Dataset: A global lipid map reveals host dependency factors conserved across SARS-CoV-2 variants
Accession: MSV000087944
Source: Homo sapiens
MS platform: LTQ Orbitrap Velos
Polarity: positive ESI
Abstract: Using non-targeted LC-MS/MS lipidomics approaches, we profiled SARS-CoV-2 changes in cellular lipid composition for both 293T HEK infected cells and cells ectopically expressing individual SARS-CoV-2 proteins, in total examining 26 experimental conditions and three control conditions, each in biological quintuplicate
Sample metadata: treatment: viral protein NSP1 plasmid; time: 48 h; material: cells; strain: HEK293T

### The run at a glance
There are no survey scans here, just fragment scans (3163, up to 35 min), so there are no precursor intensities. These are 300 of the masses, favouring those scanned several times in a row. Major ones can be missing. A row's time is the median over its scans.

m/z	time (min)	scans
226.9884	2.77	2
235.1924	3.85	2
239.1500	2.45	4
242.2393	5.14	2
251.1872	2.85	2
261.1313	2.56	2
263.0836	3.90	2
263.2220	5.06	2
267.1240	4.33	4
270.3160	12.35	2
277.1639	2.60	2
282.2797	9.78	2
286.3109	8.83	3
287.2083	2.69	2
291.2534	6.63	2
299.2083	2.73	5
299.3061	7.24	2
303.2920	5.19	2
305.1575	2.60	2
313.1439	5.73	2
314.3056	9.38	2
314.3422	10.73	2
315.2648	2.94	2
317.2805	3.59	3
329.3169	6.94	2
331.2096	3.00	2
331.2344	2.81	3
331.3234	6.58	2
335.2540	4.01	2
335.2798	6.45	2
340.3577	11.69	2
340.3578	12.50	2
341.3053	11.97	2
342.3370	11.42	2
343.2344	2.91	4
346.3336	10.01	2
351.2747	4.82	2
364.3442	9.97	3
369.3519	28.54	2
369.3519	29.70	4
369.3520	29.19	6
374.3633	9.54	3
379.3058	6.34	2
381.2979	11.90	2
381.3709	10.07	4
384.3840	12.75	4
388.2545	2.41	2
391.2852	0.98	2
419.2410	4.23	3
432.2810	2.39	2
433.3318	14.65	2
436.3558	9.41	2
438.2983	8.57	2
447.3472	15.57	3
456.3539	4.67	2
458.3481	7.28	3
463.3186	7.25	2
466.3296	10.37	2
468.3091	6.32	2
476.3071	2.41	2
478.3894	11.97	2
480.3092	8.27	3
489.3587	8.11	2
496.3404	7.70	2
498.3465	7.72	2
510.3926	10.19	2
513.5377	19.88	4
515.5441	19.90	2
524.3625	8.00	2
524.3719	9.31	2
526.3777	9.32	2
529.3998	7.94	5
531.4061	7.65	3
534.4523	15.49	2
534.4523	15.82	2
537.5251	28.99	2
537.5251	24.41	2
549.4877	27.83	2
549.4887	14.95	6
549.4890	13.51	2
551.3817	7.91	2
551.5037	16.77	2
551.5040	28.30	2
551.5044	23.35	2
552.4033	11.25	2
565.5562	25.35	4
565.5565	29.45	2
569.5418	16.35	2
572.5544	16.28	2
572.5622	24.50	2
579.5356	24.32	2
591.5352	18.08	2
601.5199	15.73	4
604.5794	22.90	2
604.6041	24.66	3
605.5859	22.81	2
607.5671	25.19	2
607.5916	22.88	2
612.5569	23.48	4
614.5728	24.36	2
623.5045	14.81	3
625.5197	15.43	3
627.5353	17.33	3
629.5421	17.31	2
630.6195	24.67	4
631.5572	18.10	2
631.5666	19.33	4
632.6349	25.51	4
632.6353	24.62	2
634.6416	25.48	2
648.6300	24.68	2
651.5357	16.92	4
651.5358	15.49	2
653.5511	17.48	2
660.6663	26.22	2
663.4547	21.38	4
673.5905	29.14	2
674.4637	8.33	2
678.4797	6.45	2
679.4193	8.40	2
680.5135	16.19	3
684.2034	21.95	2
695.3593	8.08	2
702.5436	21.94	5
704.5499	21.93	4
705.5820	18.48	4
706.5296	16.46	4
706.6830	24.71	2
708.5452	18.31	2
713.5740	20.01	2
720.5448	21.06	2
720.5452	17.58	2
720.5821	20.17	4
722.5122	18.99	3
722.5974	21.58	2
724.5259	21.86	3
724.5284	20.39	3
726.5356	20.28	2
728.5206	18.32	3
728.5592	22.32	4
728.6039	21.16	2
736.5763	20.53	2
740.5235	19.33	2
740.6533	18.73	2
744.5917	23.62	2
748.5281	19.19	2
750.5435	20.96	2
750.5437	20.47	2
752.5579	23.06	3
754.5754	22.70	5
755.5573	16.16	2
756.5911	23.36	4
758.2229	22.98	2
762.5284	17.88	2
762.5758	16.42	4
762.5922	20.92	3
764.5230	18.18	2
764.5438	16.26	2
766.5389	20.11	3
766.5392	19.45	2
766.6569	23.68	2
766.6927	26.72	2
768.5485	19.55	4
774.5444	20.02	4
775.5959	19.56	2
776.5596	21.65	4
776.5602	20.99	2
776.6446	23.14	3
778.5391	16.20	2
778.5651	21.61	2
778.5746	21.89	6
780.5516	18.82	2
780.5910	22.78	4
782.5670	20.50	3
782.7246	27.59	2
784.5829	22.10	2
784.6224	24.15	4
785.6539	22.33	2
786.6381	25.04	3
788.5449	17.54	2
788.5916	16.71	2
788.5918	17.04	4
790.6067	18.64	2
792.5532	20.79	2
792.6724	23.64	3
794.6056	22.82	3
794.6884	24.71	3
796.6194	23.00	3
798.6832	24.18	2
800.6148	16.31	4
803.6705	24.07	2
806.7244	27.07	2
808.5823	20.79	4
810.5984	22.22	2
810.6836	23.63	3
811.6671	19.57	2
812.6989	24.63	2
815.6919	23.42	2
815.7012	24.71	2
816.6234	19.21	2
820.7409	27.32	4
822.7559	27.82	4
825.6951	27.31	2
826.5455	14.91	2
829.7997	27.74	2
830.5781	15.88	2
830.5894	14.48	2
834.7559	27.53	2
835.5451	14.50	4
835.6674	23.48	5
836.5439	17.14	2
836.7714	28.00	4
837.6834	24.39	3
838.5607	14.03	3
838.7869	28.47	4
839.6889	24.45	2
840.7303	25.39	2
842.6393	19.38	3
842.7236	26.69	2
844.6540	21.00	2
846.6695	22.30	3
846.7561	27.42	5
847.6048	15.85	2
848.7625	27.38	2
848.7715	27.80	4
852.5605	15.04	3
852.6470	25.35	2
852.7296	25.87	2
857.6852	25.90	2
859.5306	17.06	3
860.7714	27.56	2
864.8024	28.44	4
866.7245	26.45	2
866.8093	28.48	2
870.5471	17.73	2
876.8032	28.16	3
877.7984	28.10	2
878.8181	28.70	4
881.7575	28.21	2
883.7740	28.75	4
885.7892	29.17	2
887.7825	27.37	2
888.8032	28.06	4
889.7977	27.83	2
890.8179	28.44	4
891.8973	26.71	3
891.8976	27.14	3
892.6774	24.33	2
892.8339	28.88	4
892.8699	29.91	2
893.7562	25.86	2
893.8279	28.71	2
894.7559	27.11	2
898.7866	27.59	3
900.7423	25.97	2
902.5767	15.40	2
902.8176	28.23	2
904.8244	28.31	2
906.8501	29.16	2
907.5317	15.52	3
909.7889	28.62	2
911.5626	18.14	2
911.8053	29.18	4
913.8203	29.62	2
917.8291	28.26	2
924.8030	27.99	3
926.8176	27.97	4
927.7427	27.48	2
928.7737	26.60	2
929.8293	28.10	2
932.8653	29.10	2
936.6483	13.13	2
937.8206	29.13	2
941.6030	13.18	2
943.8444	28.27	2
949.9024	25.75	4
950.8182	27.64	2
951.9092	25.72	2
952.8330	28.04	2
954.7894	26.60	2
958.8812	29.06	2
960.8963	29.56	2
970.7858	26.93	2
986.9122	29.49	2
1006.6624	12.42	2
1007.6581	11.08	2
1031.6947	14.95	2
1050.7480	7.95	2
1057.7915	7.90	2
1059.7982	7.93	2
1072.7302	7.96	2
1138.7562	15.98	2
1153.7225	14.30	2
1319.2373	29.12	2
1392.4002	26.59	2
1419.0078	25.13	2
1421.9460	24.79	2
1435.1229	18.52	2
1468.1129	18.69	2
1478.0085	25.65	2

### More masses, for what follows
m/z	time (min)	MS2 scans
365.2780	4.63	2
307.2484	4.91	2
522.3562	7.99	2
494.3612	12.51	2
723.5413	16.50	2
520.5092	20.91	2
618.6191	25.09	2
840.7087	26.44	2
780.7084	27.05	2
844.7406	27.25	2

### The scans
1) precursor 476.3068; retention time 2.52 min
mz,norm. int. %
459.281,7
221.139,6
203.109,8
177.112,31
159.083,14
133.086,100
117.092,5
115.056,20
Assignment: C20H42O11, seen as [M+NH4]+; assigned to decaethylene glycol, OCCOCCOCCOCCOCCOCCOCCOCCOCCOCCO. Class: Organooxygen compounds.
Assigned peaks: m/z 459.281 C20H43O11+ (loss of NH3); m/z 221.139 C10H21O5+ (piece *CCOCCOCCOCCOCCO); m/z 177.112 C8H17O4+ (piece *CCOCCOCCOCCO); m/z 133.086 C6H13O3+ (piece *CCOCCOCCO); m/z 117.092 C6H13O2+
Candidates for C20H42O11 [M+NH4]+, with the chance of each: decaethylene glycol, OCCOCCOCCOCCOCCOCCOCCOCCOCCOCCO: 0.91; none of these: 0.09

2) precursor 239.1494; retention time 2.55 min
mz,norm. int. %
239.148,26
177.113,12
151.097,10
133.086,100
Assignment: C10H22O6, seen as [M+H]+; assigned to pentaethylene glycol, OCCOCCOCCOCCOCCO. Class: Organooxygen compounds.
Assigned peaks: m/z 239.148 C10H23O6+ precursor; m/z 177.113 C8H17O4+ (piece *CCOCCOCCOCCO); m/z 151.097 C6H15O4+ (piece *OCCOCCOCCO); m/z 133.086 C6H13O3+ (piece *CCOCCOCCO)
Candidates for C10H22O6 [M+H]+, with the chance of each: pentaethylene glycol, OCCOCCOCCOCCOCCO: 0.91; none of these: 0.09

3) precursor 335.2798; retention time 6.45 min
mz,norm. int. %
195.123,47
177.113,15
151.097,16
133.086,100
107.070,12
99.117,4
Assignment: Tentatively 2-[2-[2-(2-decoxyethoxy)ethoxy]ethoxy]ethanol, CCCCCCCCCCOCCOCCOCCOCCO or a related isomer (C18H38O5, [M+H]+). Class: Organooxygen compounds.
Assigned peaks: m/z 195.123 C8H19O5+; m/z 151.097 C6H15O4+; m/z 107.070 C4H11O3+; m/z 99.117 C7H15+

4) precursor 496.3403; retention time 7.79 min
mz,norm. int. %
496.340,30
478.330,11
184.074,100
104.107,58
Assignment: lysophosphatidylcholine; LPC 16:0; C24H50NO7P; [M+H]+.
Assigned peaks: m/z 496.340 C24H51NO7P+ precursor; m/z 478.330 C24H49NO6P+ (loss of H2O); m/z 184.074 C5H15NO4P+; m/z 104.107 C5H14NO+

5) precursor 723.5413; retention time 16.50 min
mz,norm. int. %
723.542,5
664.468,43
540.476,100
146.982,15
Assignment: Lipid SM 34:2;O2 (C39H77N2O6P, [M+Na]+); chains and positions are not fixed.
Assigned peaks: m/z 723.542 C39H77N2NaO6P+ precursor; m/z 664.468 C36H68NNaO6P+ (loss of C3H9N); m/z 540.476 C34H63NNaO2+; m/z 146.982 C2H5NaO4P+

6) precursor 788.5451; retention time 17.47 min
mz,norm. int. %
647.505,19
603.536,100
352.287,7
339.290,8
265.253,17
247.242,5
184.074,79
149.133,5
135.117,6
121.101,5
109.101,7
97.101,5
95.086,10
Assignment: Lipid: PS 36:2 (C42H78NO10P, [M+H]+).
Assigned peaks: m/z 647.505 C39H70NO4P+•; m/z 603.536 C39H71O4+; m/z 339.290 C21H39O3+; m/z 265.253 C18H33O+; m/z 247.242 C18H31+; m/z 149.133 C11H17+; m/z 135.117 C10H15+; m/z 121.101 C9H13+; m/z 109.101 C8H13+; m/z 97.101 C7H13+; m/z 95.086 C7H11+

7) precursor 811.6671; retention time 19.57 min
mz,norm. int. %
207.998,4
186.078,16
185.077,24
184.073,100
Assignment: Lipid: SM 42:3;O2 (C47H91N2O6P, [M+H]+). Only the total of carbons and double bonds is known.
Assigned peaks: m/z 184.073 C5H15NO4P+

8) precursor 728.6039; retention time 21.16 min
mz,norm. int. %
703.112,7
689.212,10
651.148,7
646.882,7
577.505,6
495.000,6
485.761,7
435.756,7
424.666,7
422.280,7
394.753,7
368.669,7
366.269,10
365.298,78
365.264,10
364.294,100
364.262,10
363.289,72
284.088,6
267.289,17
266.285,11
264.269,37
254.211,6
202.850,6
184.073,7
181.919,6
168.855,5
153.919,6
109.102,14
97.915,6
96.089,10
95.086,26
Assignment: HexCer 18:1;O2/18:0, C42H81NO8, [M+H]+; hexosylceramide by its class-specific fragments.
Assigned peaks: m/z 577.505 C33H69O7+; m/z 364.262 C22H36O4+•; m/z 363.289 C23H39O3+; m/z 266.285 C18H36N+; m/z 264.269 C18H34N+; m/z 254.211 C15H28NO2+; m/z 109.102 C8H13+; m/z 95.086 C7H11+

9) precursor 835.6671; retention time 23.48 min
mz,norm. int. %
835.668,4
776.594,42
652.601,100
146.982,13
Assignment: Lipid SM 42:2;O2 (C47H93N2O6P, [M+Na]+); chains and positions are not fixed.
Assigned peaks: m/z 835.668 C47H93N2NaO6P+ precursor; m/z 776.594 C44H84NNaO6P+ (loss of C3H9N); m/z 652.601 C42H79NNaO2+; m/z 146.982 C2H5NaO4P+

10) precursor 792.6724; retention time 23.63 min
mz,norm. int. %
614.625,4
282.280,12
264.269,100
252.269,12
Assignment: Likely the lipid HexCer 42:2;O2 (C48H91NO8, [M+H-H2O]+).
Assigned peaks: m/z 614.625 C42H80NO+; m/z 282.280 C18H36NO+; m/z 264.269 C18H34N+; m/z 252.269 C17H34N+

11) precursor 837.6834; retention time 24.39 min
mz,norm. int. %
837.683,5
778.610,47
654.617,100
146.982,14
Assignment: Likely the lipid SM 42:1;O2 (C47H95N2O6P, [M+Na]+).
Assigned peaks: m/z 837.683 C47H95N2NaO6P+ precursor; m/z 778.610 C44H86NNaO6P+ (loss of C3H9N); m/z 654.617 C42H81NNaO2+; m/z 146.982 C2H5NaO4P+

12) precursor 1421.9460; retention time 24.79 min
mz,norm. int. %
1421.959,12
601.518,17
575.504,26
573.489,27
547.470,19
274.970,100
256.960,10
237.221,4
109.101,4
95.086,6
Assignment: A weak lead: CL 68:5, C77H140O17P2, [M+Na]+. This ion alone may not settle the call.
Assigned peaks: m/z 1421.959 C77H140NaO17P2+ precursor; m/z 274.970 C3H10NaO9P2+; m/z 256.960 C3H8NaO8P2+; m/z 237.221 C16H29O+; m/z 109.101 C8H13+; m/z 95.086 C7H11+

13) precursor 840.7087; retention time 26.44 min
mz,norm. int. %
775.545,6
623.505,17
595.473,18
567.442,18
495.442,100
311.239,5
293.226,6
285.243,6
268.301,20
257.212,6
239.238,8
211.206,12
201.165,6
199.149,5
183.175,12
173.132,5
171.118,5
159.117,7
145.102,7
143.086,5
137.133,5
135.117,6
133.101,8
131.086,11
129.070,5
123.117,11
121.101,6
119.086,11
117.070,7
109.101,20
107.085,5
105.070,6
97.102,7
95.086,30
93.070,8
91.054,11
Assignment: Lipid: TG 50:6 (C53H90O6, [M+NH4]+).
Assigned peaks: m/z 623.505 C41H67O4+; m/z 595.473 C39H63O4+; m/z 567.442 C37H59O4+; m/z 495.442 C31H59O4+; m/z 293.226 C22H29+; m/z 285.243 C17H33O3+; m/z 268.301 C18H38N+; m/z 257.212 C15H29O3+; m/z 239.238 C16H31O+; m/z 211.206 C14H27O+; m/z 201.165 C15H21+; m/z 199.149 C15H19+; m/z 183.175 C12H23O+; m/z 173.132 C13H17+; m/z 171.118 C13H15+; m/z 159.117 C12H15+; m/z 145.102 C11H13+; m/z 143.086 C11H11+; m/z 137.133 C10H17+; m/z 135.117 C10H15+; m/z 133.101 C10H13+; m/z 131.086 C10H11+; m/z 129.070 C10H9+; m/z 123.117 C9H15+; m/z 121.101 C9H13+; m/z 119.086 C9H11+; m/z 117.070 C9H9+; m/z 109.101 C8H13+; m/z 107.085 C8H11+; m/z 105.070 C8H9+; m/z 97.102 C7H13+; m/z 95.086 C7H11+; m/z 93.070 C7H9+; m/z 91.054 C7H7+

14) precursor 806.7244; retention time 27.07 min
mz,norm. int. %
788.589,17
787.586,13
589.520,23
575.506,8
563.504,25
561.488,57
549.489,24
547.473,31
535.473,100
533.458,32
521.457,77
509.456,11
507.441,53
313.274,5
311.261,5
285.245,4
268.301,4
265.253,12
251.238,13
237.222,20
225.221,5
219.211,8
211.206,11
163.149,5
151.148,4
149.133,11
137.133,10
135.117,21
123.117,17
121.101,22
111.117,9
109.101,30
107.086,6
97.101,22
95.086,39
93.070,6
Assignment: triacylglycerol; TG 47:2; C50H92O6; [M+NH4]+.
Assigned peaks: m/z 589.520 C38H69O4+; m/z 575.506 C37H67O4+; m/z 563.504 C36H67O4+; m/z 561.488 C36H65O4+; m/z 549.489 C35H65O4+; m/z 547.473 C35H63O4+; m/z 535.473 C34H63O4+; m/z 533.458 C34H61O4+; m/z 521.457 C33H61O4+; m/z 509.456 C32H61O4+; m/z 507.441 C32H59O4+; m/z 313.274 C19H37O3+; m/z 268.301 C18H38N+; m/z 265.253 C18H33O+; m/z 251.238 C17H31O+; m/z 237.222 C16H29O+; m/z 225.221 C15H29O+; m/z 219.211 C16H27+; m/z 211.206 C14H27O+; m/z 163.149 C12H19+; m/z 151.148 C11H19+; m/z 149.133 C11H17+; m/z 137.133 C10H17+; m/z 135.117 C10H15+; m/z 123.117 C9H15+; m/z 121.101 C9H13+; m/z 111.117 C8H15+; m/z 109.101 C8H13+; m/z 107.086 C8H11+; m/z 97.101 C7H13+; m/z 95.086 C7H11+; m/z 93.070 C7H9+

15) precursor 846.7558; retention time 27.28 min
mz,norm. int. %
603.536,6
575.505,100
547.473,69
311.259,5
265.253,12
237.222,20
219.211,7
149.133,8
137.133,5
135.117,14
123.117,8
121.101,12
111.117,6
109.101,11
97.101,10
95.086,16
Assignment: triacylglycerol; TG 50:3; C53H96O6; [M+NH4]+. Only the total of carbons and double bonds is known.
Assigned peaks: m/z 603.536 C39H71O4+; m/z 575.505 C37H67O4+; m/z 547.473 C35H63O4+; m/z 311.259 C19H35O3+; m/z 265.253 C18H33O+; m/z 237.222 C16H29O+; m/z 219.211 C16H27+; m/z 149.133 C11H17+; m/z 137.133 C10H17+; m/z 135.117 C10H15+; m/z 123.117 C9H15+; m/z 121.101 C9H13+; m/z 111.117 C8H15+; m/z 109.101 C8H13+; m/z 97.101 C7H13+; m/z 95.086 C7H11+

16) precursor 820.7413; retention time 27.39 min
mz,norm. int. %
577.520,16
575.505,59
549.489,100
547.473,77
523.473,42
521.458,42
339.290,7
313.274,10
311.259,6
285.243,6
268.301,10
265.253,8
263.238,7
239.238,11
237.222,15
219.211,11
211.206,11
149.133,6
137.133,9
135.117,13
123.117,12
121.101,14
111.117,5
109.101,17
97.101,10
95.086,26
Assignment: triacylglycerol; TG 48:2; C51H94O6; [M+NH4]+. Sum composition; the individual chains are not resolved.
Assigned peaks: m/z 577.520 C37H69O4+; m/z 575.505 C37H67O4+; m/z 549.489 C35H65O4+; m/z 547.473 C35H63O4+; m/z 523.473 C33H63O4+; m/z 521.458 C33H61O4+; m/z 339.290 C21H39O3+; m/z 313.274 C19H37O3+; m/z 311.259 C19H35O3+; m/z 285.243 C17H33O3+; m/z 268.301 C18H38N+; m/z 265.253 C18H33O+; m/z 263.238 C18H31O+; m/z 239.238 C16H31O+; m/z 237.222 C16H29O+; m/z 219.211 C16H27+; m/z 211.206 C14H27O+; m/z 149.133 C11H17+; m/z 137.133 C10H17+; m/z 135.117 C10H15+; m/z 123.117 C9H15+; m/z 121.101 C9H13+; m/z 111.117 C8H15+; m/z 109.101 C8H13+; m/z 97.101 C7H13+; m/z 95.086 C7H11+

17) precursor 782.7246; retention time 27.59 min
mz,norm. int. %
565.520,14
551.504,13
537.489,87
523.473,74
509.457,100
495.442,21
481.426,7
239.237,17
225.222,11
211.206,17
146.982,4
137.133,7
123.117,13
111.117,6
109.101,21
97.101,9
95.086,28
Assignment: Lipid: TG 45:0 (C48H92O6, [M+NH4]+). Sum composition; the individual chains are not resolved.
Assigned peaks: m/z 565.520 C36H69O4+; m/z 551.504 C35H67O4+; m/z 537.489 C34H65O4+; m/z 523.473 C33H63O4+; m/z 509.457 C32H61O4+; m/z 495.442 C31H59O4+; m/z 481.426 C30H57O4+; m/z 239.237 C16H31O+; m/z 225.222 C15H29O+; m/z 211.206 C14H27O+; m/z 137.133 C10H17+; m/z 123.117 C9H15+; m/z 111.117 C8H15+; m/z 109.101 C8H13+; m/z 97.101 C7H13+; m/z 95.086 C7H11+

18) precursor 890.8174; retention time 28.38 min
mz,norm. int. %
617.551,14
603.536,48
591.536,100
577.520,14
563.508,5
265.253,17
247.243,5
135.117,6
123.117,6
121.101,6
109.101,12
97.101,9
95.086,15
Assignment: Level 3: TG 53:2 | C56H104O6 | [M+NH4]+. Only the total of carbons and double bonds is known.
Assigned peaks: m/z 617.551 C40H73O4+; m/z 603.536 C39H71O4+; m/z 591.536 C38H71O4+; m/z 577.520 C37H69O4+; m/z 265.253 C18H33O+; m/z 247.243 C18H31+; m/z 135.117 C10H15+; m/z 123.117 C9H15+; m/z 121.101 C9H13+; m/z 109.101 C8H13+; m/z 97.101 C7H13+; m/z 95.086 C7H11+

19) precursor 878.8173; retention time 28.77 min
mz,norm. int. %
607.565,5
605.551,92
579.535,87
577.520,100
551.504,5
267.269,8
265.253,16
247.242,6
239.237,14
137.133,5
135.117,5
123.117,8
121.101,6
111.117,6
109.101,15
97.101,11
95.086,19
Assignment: [M+NH4]+ of TG 52:1, C55H104O6 (rule-based lipid annotation). Sum composition; the individual chains are not resolved.
Assigned peaks: m/z 607.565 C39H75O4+; m/z 605.551 C39H73O4+; m/z 579.535 C37H71O4+; m/z 577.520 C37H69O4+; m/z 551.504 C35H67O4+; m/z 267.269 C18H35O+; m/z 265.253 C18H33O+; m/z 247.242 C18H31+; m/z 239.237 C16H31O+; m/z 137.133 C10H17+; m/z 135.117 C10H15+; m/z 123.117 C9H15+; m/z 121.101 C9H13+; m/z 111.117 C8H15+; m/z 109.101 C8H13+; m/z 97.101 C7H13+; m/z 95.086 C7H11+

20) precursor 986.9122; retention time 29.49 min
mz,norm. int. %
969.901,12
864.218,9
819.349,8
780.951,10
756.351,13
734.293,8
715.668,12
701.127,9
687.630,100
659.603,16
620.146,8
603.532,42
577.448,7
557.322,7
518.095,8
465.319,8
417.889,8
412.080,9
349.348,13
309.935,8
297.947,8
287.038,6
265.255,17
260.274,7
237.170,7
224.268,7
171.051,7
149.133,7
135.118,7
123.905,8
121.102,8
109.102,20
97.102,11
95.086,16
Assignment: Lipid: TG 60:3 (C63H116O6, [M+NH4]+).
Assigned peaks: m/z 687.630 C45H83O4+; m/z 577.448 C35H61O6+; m/z 349.348 C24H45O+; m/z 237.170 C11H25O5+; m/z 149.133 C11H17+; m/z 135.118 C10H15+; m/z 121.102 C9H13+; m/z 109.102 C8H13+; m/z 97.102 C7H13+; m/z 95.086 C7H11+

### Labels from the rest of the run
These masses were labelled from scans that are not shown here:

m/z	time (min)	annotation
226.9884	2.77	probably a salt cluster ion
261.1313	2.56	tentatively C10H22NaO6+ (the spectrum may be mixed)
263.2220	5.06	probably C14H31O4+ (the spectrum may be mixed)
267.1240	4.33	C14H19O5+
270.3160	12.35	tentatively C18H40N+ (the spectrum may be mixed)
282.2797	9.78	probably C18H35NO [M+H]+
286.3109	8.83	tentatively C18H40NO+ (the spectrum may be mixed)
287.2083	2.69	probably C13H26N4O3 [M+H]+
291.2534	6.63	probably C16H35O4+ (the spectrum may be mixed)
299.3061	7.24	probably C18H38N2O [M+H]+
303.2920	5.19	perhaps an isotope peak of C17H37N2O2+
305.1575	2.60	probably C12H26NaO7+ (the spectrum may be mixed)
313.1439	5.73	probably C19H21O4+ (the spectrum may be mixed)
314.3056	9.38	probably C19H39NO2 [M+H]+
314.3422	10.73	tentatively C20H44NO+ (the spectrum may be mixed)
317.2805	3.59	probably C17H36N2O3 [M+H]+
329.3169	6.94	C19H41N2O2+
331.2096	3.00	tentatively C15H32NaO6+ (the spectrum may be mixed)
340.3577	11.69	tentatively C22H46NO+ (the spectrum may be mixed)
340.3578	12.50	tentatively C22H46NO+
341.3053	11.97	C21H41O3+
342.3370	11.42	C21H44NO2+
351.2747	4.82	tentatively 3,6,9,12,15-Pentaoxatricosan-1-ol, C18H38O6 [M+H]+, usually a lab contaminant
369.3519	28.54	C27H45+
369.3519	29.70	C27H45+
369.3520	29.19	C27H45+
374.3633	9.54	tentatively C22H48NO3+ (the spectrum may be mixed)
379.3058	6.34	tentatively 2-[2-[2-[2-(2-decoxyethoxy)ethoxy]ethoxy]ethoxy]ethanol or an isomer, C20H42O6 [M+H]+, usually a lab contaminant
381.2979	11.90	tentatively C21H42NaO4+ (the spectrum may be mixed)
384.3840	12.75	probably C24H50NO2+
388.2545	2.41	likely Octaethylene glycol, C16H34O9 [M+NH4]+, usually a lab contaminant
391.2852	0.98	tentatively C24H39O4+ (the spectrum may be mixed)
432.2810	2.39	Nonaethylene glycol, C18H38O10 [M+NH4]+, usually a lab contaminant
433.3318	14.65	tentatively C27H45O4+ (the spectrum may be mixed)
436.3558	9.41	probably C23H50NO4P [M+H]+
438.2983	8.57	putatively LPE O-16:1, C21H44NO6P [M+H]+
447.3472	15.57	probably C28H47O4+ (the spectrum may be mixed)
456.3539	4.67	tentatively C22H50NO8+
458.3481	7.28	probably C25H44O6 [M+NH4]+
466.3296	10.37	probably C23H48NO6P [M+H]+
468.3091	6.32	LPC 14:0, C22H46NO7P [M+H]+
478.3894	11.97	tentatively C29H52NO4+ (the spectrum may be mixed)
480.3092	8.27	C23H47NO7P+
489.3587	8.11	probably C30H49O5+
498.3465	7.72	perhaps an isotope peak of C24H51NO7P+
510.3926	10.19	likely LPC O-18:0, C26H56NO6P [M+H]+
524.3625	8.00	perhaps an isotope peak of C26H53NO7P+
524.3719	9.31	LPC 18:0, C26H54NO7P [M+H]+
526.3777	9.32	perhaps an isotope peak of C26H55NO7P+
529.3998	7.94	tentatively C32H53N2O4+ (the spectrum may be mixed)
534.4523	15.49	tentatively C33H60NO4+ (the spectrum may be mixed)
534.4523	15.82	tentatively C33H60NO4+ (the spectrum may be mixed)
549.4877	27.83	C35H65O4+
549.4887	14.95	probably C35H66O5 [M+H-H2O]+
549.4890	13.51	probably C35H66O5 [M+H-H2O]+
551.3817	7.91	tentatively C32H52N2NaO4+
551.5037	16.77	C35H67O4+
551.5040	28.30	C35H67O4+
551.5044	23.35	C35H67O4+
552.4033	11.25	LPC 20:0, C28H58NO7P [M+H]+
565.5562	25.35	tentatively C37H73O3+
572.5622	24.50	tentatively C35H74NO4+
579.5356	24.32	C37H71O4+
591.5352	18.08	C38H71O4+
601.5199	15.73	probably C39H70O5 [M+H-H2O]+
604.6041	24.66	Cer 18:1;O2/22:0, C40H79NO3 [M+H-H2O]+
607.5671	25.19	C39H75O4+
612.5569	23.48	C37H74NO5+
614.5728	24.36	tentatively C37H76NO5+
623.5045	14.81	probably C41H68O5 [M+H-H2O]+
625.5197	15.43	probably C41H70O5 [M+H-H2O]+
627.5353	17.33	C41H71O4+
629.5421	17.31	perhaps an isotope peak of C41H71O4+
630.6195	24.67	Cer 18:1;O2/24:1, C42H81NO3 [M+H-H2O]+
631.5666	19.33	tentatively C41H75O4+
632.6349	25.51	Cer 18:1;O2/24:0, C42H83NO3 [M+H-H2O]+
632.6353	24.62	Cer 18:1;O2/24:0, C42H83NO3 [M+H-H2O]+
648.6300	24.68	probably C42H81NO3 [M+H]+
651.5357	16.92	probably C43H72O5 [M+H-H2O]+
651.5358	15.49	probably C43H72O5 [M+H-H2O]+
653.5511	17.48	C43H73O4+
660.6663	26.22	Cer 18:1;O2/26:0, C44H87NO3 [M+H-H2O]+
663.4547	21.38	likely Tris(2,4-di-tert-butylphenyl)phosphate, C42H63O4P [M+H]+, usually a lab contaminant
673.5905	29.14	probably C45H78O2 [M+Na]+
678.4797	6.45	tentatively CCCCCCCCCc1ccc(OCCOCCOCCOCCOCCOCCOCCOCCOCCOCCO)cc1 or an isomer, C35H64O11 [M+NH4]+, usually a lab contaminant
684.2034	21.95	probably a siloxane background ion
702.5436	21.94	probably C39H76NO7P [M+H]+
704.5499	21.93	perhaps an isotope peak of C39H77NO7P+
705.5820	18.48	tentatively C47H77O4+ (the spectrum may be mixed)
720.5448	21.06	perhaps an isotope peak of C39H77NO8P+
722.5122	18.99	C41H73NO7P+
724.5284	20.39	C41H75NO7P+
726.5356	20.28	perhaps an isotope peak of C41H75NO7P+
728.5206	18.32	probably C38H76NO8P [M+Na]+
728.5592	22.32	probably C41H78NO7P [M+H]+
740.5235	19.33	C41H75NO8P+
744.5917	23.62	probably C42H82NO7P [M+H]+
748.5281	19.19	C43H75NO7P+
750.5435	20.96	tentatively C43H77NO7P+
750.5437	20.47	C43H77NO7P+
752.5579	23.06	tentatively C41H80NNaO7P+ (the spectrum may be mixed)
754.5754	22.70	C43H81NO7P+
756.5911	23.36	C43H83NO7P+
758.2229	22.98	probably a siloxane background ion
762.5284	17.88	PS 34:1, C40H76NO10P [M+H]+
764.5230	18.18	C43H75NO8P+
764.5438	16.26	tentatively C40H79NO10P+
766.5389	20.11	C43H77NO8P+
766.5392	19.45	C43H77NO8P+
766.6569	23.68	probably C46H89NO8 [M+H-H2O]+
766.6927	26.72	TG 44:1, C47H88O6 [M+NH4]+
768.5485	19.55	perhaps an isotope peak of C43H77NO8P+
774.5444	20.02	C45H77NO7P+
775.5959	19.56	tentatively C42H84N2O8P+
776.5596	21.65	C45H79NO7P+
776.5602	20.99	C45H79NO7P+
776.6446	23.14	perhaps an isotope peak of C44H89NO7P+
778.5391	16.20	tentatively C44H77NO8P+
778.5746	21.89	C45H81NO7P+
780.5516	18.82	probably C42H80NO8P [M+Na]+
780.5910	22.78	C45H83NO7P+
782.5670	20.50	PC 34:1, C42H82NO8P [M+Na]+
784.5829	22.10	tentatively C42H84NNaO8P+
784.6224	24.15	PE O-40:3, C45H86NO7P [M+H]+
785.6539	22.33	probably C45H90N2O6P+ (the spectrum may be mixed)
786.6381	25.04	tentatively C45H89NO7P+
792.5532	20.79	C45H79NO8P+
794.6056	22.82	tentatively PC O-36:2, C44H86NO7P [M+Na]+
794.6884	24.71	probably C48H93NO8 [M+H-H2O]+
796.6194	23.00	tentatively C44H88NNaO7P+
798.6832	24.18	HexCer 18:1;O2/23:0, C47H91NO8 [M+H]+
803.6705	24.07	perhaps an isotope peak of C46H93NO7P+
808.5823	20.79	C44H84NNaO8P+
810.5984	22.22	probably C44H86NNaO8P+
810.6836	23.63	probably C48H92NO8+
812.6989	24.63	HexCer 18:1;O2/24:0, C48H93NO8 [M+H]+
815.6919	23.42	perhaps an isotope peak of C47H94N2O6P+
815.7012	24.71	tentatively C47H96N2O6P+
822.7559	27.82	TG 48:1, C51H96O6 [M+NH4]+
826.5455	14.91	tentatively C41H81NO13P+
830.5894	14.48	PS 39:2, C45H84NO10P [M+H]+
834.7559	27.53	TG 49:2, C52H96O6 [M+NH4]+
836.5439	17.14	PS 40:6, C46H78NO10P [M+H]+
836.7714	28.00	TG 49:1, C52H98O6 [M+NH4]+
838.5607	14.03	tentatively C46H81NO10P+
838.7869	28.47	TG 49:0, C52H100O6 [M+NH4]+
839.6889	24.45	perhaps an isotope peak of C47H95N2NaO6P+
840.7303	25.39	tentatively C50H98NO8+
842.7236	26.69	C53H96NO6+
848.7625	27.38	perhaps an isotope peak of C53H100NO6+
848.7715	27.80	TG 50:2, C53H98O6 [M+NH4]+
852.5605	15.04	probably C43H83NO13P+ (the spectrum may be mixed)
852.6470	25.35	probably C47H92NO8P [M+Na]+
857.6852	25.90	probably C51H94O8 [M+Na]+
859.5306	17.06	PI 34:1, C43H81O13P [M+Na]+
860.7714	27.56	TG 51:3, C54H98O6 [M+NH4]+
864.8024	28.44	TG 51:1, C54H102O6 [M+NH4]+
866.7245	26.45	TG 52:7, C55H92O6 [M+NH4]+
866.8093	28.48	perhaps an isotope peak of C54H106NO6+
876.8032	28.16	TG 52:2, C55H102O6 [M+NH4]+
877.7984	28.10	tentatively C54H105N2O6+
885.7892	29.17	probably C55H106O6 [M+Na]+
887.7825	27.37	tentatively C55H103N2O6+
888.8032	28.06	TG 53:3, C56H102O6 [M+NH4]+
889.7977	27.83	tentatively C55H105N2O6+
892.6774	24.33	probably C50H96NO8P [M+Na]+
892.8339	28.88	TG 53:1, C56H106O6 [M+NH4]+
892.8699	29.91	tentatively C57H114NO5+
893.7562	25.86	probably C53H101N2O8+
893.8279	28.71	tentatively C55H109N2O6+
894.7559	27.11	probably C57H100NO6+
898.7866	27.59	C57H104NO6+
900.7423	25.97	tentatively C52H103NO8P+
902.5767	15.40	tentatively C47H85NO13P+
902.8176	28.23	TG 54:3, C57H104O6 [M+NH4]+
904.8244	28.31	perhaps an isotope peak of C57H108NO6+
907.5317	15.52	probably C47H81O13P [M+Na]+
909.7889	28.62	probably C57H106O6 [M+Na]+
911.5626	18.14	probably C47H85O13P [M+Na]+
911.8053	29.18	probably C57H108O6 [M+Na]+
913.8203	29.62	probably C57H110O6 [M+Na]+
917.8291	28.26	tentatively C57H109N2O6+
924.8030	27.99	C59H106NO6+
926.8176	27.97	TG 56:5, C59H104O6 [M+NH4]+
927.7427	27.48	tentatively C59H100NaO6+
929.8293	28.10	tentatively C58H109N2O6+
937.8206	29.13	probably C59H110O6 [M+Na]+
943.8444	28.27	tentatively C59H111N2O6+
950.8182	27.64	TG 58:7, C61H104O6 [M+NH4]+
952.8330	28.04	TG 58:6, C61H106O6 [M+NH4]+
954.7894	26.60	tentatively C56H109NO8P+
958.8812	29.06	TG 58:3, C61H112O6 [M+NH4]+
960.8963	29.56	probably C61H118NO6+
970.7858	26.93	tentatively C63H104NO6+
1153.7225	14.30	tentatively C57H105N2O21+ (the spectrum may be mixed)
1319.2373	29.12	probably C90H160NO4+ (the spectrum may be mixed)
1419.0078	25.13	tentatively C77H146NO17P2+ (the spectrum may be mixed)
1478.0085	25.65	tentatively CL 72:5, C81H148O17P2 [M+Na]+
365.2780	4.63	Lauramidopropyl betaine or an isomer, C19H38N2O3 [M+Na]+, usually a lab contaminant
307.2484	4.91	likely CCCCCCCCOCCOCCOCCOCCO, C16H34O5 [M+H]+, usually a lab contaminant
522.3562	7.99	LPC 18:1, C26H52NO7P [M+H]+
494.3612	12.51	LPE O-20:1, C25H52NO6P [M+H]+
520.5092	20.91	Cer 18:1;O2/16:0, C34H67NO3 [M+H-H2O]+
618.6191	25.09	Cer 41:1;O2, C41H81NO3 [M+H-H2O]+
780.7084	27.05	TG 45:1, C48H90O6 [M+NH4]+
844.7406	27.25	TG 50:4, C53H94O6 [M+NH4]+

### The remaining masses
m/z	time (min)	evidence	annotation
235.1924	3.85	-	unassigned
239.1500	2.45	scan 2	pentaethylene glycol, C10H22O6 [M+H]+, usually a lab contaminant
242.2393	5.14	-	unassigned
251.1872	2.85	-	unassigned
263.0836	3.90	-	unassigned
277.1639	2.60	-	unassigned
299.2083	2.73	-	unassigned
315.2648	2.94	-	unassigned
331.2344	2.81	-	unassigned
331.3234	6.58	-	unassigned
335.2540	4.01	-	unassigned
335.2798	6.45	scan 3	tentatively 2-[2-[2-(2-decoxyethoxy)ethoxy]ethoxy]ethanol or an isomer, C18H38O5 [M+H]+, usually a lab contaminant
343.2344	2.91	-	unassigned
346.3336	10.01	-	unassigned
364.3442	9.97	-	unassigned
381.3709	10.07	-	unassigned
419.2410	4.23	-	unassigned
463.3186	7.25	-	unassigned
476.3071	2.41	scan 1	decaethylene glycol, C20H42O11 [M+NH4]+, usually a lab contaminant
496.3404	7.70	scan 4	LPC 16:0, C24H50NO7P [M+H]+
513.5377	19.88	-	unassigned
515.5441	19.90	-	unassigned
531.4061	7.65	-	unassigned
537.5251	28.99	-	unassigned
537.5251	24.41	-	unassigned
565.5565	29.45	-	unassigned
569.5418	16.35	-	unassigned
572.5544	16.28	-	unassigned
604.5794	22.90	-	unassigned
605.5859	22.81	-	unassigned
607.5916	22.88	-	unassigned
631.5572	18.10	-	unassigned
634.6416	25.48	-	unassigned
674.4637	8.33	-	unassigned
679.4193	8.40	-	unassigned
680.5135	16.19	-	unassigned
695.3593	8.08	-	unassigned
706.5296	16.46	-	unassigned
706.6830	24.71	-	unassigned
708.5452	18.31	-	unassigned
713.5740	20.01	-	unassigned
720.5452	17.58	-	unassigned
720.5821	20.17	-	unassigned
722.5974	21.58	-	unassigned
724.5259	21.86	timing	probably [M+Na]+ of the molecule that gives 702.5436 (C39H76NO7P)
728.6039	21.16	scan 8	HexCer 18:1;O2/18:0, C42H81NO8 [M+H]+
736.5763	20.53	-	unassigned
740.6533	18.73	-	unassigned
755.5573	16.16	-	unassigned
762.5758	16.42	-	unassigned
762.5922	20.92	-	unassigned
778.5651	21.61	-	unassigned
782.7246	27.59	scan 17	TG 45:0, C48H92O6 [M+NH4]+
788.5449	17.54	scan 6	PS 36:2, C42H78NO10P [M+H]+
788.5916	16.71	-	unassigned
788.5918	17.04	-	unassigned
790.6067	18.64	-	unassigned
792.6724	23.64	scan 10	likely HexCer 42:2;O2, C48H91NO8 [M+H-H2O]+
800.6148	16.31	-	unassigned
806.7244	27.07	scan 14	TG 47:2, C50H92O6 [M+NH4]+
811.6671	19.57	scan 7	SM 42:3;O2, C47H91N2O6P [M+H]+
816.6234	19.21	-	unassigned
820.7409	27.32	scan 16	TG 48:2, C51H94O6 [M+NH4]+
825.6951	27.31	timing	probably [M+Na]+ of the molecule that gives 820.7409 (TG 48:2)
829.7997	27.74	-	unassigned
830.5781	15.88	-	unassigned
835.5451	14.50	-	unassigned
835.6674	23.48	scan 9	SM 42:2;O2, C47H93N2O6P [M+Na]+
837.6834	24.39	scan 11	likely SM 42:1;O2, C47H95N2O6P [M+Na]+
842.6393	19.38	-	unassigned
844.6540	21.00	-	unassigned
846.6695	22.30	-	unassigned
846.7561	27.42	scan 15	TG 50:3, C53H96O6 [M+NH4]+
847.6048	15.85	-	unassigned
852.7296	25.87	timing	probably [M+NH4]+ of the molecule that gives 857.6852 (C51H94O8)
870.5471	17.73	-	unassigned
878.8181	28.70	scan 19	TG 52:1, C55H104O6 [M+NH4]+
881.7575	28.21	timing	probably [M+Na]+ of the molecule that gives 876.8032 (TG 52:2)
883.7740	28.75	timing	probably [M+Na]+ of the molecule that gives 878.8181 (TG 52:1)
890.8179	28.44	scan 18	TG 53:2, C56H104O6 [M+NH4]+
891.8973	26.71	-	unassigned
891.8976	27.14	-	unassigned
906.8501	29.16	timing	probably [M+NH4]+ of the molecule that gives 911.8053 (C57H108O6)
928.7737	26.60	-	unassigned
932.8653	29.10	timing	probably [M+NH4]+ of the molecule that gives 937.8206 (C59H110O6)
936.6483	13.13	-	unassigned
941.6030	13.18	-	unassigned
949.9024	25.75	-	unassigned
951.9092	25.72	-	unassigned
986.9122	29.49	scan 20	TG 60:3, C63H116O6 [M+NH4]+
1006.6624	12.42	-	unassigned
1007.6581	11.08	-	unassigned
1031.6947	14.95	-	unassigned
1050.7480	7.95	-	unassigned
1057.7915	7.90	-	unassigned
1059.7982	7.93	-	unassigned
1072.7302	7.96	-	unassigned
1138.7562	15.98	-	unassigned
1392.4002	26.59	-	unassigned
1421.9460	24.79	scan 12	tentatively CL 68:5, C77H140O17P2 [M+Na]+
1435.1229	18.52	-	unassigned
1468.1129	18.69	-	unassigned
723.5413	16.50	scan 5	SM 34:2;O2, C39H77N2O6P [M+Na]+
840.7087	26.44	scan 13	TG 50:6, C53H90O6 [M+NH4]+

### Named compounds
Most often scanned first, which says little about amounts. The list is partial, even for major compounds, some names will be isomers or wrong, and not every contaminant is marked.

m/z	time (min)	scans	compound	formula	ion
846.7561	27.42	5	TG 50:3	C53H96O6	[M+NH4]+
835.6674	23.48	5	SM 42:2;O2	C47H93N2O6P	[M+Na]+
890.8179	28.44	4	TG 53:2	C56H104O6	[M+NH4]+
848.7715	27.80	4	TG 50:2	C53H98O6	[M+NH4]+
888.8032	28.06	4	TG 53:3	C56H102O6	[M+NH4]+
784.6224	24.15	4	PE O-40:3	C45H86NO7P	[M+H]+
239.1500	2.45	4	pentaethylene glycol, usually a lab contaminant	C10H22O6	[M+H]+
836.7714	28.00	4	TG 49:1	C52H98O6	[M+NH4]+
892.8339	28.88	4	TG 53:1	C56H106O6	[M+NH4]+
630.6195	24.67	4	Cer 18:1;O2/24:1	C42H81NO3	[M+H-H2O]+
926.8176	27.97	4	TG 56:5	C59H104O6	[M+NH4]+
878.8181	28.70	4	TG 52:1	C55H104O6	[M+NH4]+
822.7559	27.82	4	TG 48:1	C51H96O6	[M+NH4]+
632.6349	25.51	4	Cer 18:1;O2/24:0	C42H83NO3	[M+H-H2O]+
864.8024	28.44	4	TG 51:1	C54H102O6	[M+NH4]+
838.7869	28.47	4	TG 49:0	C52H100O6	[M+NH4]+
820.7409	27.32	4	TG 48:2	C51H94O6	[M+NH4]+
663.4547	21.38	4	likely Tris(2,4-di-tert-butylphenyl)phosphate, usually a lab contaminant	C42H63O4P	[M+H]+
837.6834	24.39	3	likely SM 42:1;O2	C47H95N2O6P	[M+Na]+
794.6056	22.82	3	tentatively PC O-36:2	C44H86NO7P	[M+Na]+
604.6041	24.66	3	Cer 18:1;O2/22:0	C40H79NO3	[M+H-H2O]+
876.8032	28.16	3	TG 52:2	C55H102O6	[M+NH4]+
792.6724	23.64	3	likely HexCer 42:2;O2	C48H91NO8	[M+H-H2O]+
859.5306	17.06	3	PI 34:1	C43H81O13P	[M+Na]+
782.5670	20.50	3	PC 34:1	C42H82NO8P	[M+Na]+
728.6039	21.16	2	HexCer 18:1;O2/18:0	C42H81NO8	[M+H]+
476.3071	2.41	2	decaethylene glycol, usually a lab contaminant	C20H42O11	[M+NH4]+
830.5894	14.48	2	PS 39:2	C45H84NO10P	[M+H]+
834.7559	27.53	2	TG 49:2	C52H96O6	[M+NH4]+
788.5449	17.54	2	PS 36:2	C42H78NO10P	[M+H]+
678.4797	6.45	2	tentatively CCCCCCCCCc1ccc(OCCOCCOCCOCCOCCOCCOCCOCCOCCOCCO)cc1 or an isomer, usually a lab contaminant	C35H64O11	[M+NH4]+
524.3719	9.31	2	LPC 18:0	C26H54NO7P	[M+H]+
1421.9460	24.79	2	tentatively CL 68:5	C77H140O17P2	[M+Na]+
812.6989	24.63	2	HexCer 18:1;O2/24:0	C48H93NO8	[M+H]+
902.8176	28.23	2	TG 54:3	C57H104O6	[M+NH4]+
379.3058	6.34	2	tentatively 2-[2-[2-[2-(2-decoxyethoxy)ethoxy]ethoxy]ethoxy]ethanol or an isomer, usually a lab contaminant	C20H42O6	[M+H]+
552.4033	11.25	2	LPC 20:0	C28H58NO7P	[M+H]+
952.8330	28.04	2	TG 58:6	C61H106O6	[M+NH4]+
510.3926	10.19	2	likely LPC O-18:0	C26H56NO6P	[M+H]+
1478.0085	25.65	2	tentatively CL 72:5	C81H148O17P2	[M+Na]+
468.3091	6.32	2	LPC 14:0	C22H46NO7P	[M+H]+
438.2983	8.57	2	putatively LPE O-16:1	C21H44NO6P	[M+H]+
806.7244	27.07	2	TG 47:2	C50H92O6	[M+NH4]+
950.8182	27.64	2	TG 58:7	C61H104O6	[M+NH4]+
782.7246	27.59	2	TG 45:0	C48H92O6	[M+NH4]+
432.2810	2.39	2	Nonaethylene glycol, usually a lab contaminant	C18H38O10	[M+NH4]+
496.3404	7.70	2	LPC 16:0	C24H50NO7P	[M+H]+
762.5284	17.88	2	PS 34:1	C40H76NO10P	[M+H]+
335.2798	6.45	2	tentatively 2-[2-[2-(2-decoxyethoxy)ethoxy]ethoxy]ethanol or an isomer, usually a lab contaminant	C18H38O5	[M+H]+
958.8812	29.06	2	TG 58:3	C61H112O6	[M+NH4]+
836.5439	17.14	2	PS 40:6	C46H78NO10P	[M+H]+
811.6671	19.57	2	SM 42:3;O2	C47H91N2O6P	[M+H]+
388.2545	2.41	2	likely Octaethylene glycol, usually a lab contaminant	C16H34O9	[M+NH4]+
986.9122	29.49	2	TG 60:3	C63H116O6	[M+NH4]+
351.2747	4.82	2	tentatively 3,6,9,12,15-Pentaoxatricosan-1-ol, usually a lab contaminant	C18H38O6	[M+H]+
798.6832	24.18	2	HexCer 18:1;O2/23:0	C47H91NO8	[M+H]+
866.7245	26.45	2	TG 52:7	C55H92O6	[M+NH4]+
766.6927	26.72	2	TG 44:1	C47H88O6	[M+NH4]+
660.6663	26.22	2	Cer 18:1;O2/26:0	C44H87NO3	[M+H-H2O]+
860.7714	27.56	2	TG 51:3	C54H98O6	[M+NH4]+
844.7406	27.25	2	TG 50:4	C53H94O6	[M+NH4]+
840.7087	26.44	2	TG 50:6	C53H90O6	[M+NH4]+
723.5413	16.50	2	SM 34:2;O2	C39H77N2O6P	[M+Na]+
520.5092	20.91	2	Cer 18:1;O2/16:0	C34H67NO3	[M+H-H2O]+
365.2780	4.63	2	Lauramidopropyl betaine or an isomer, usually a lab contaminant	C19H38N2O3	[M+Na]+
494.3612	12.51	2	LPE O-20:1	C25H52NO6P	[M+H]+
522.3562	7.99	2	LPC 18:1	C26H52NO7P	[M+H]+
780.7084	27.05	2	TG 45:1	C48H90O6	[M+NH4]+
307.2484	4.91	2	likely CCCCCCCCOCCOCCOCCOCCO, usually a lab contaminant	C16H34O5	[M+H]+
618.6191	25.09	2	Cer 41:1;O2	C41H81NO3	[M+H-H2O]+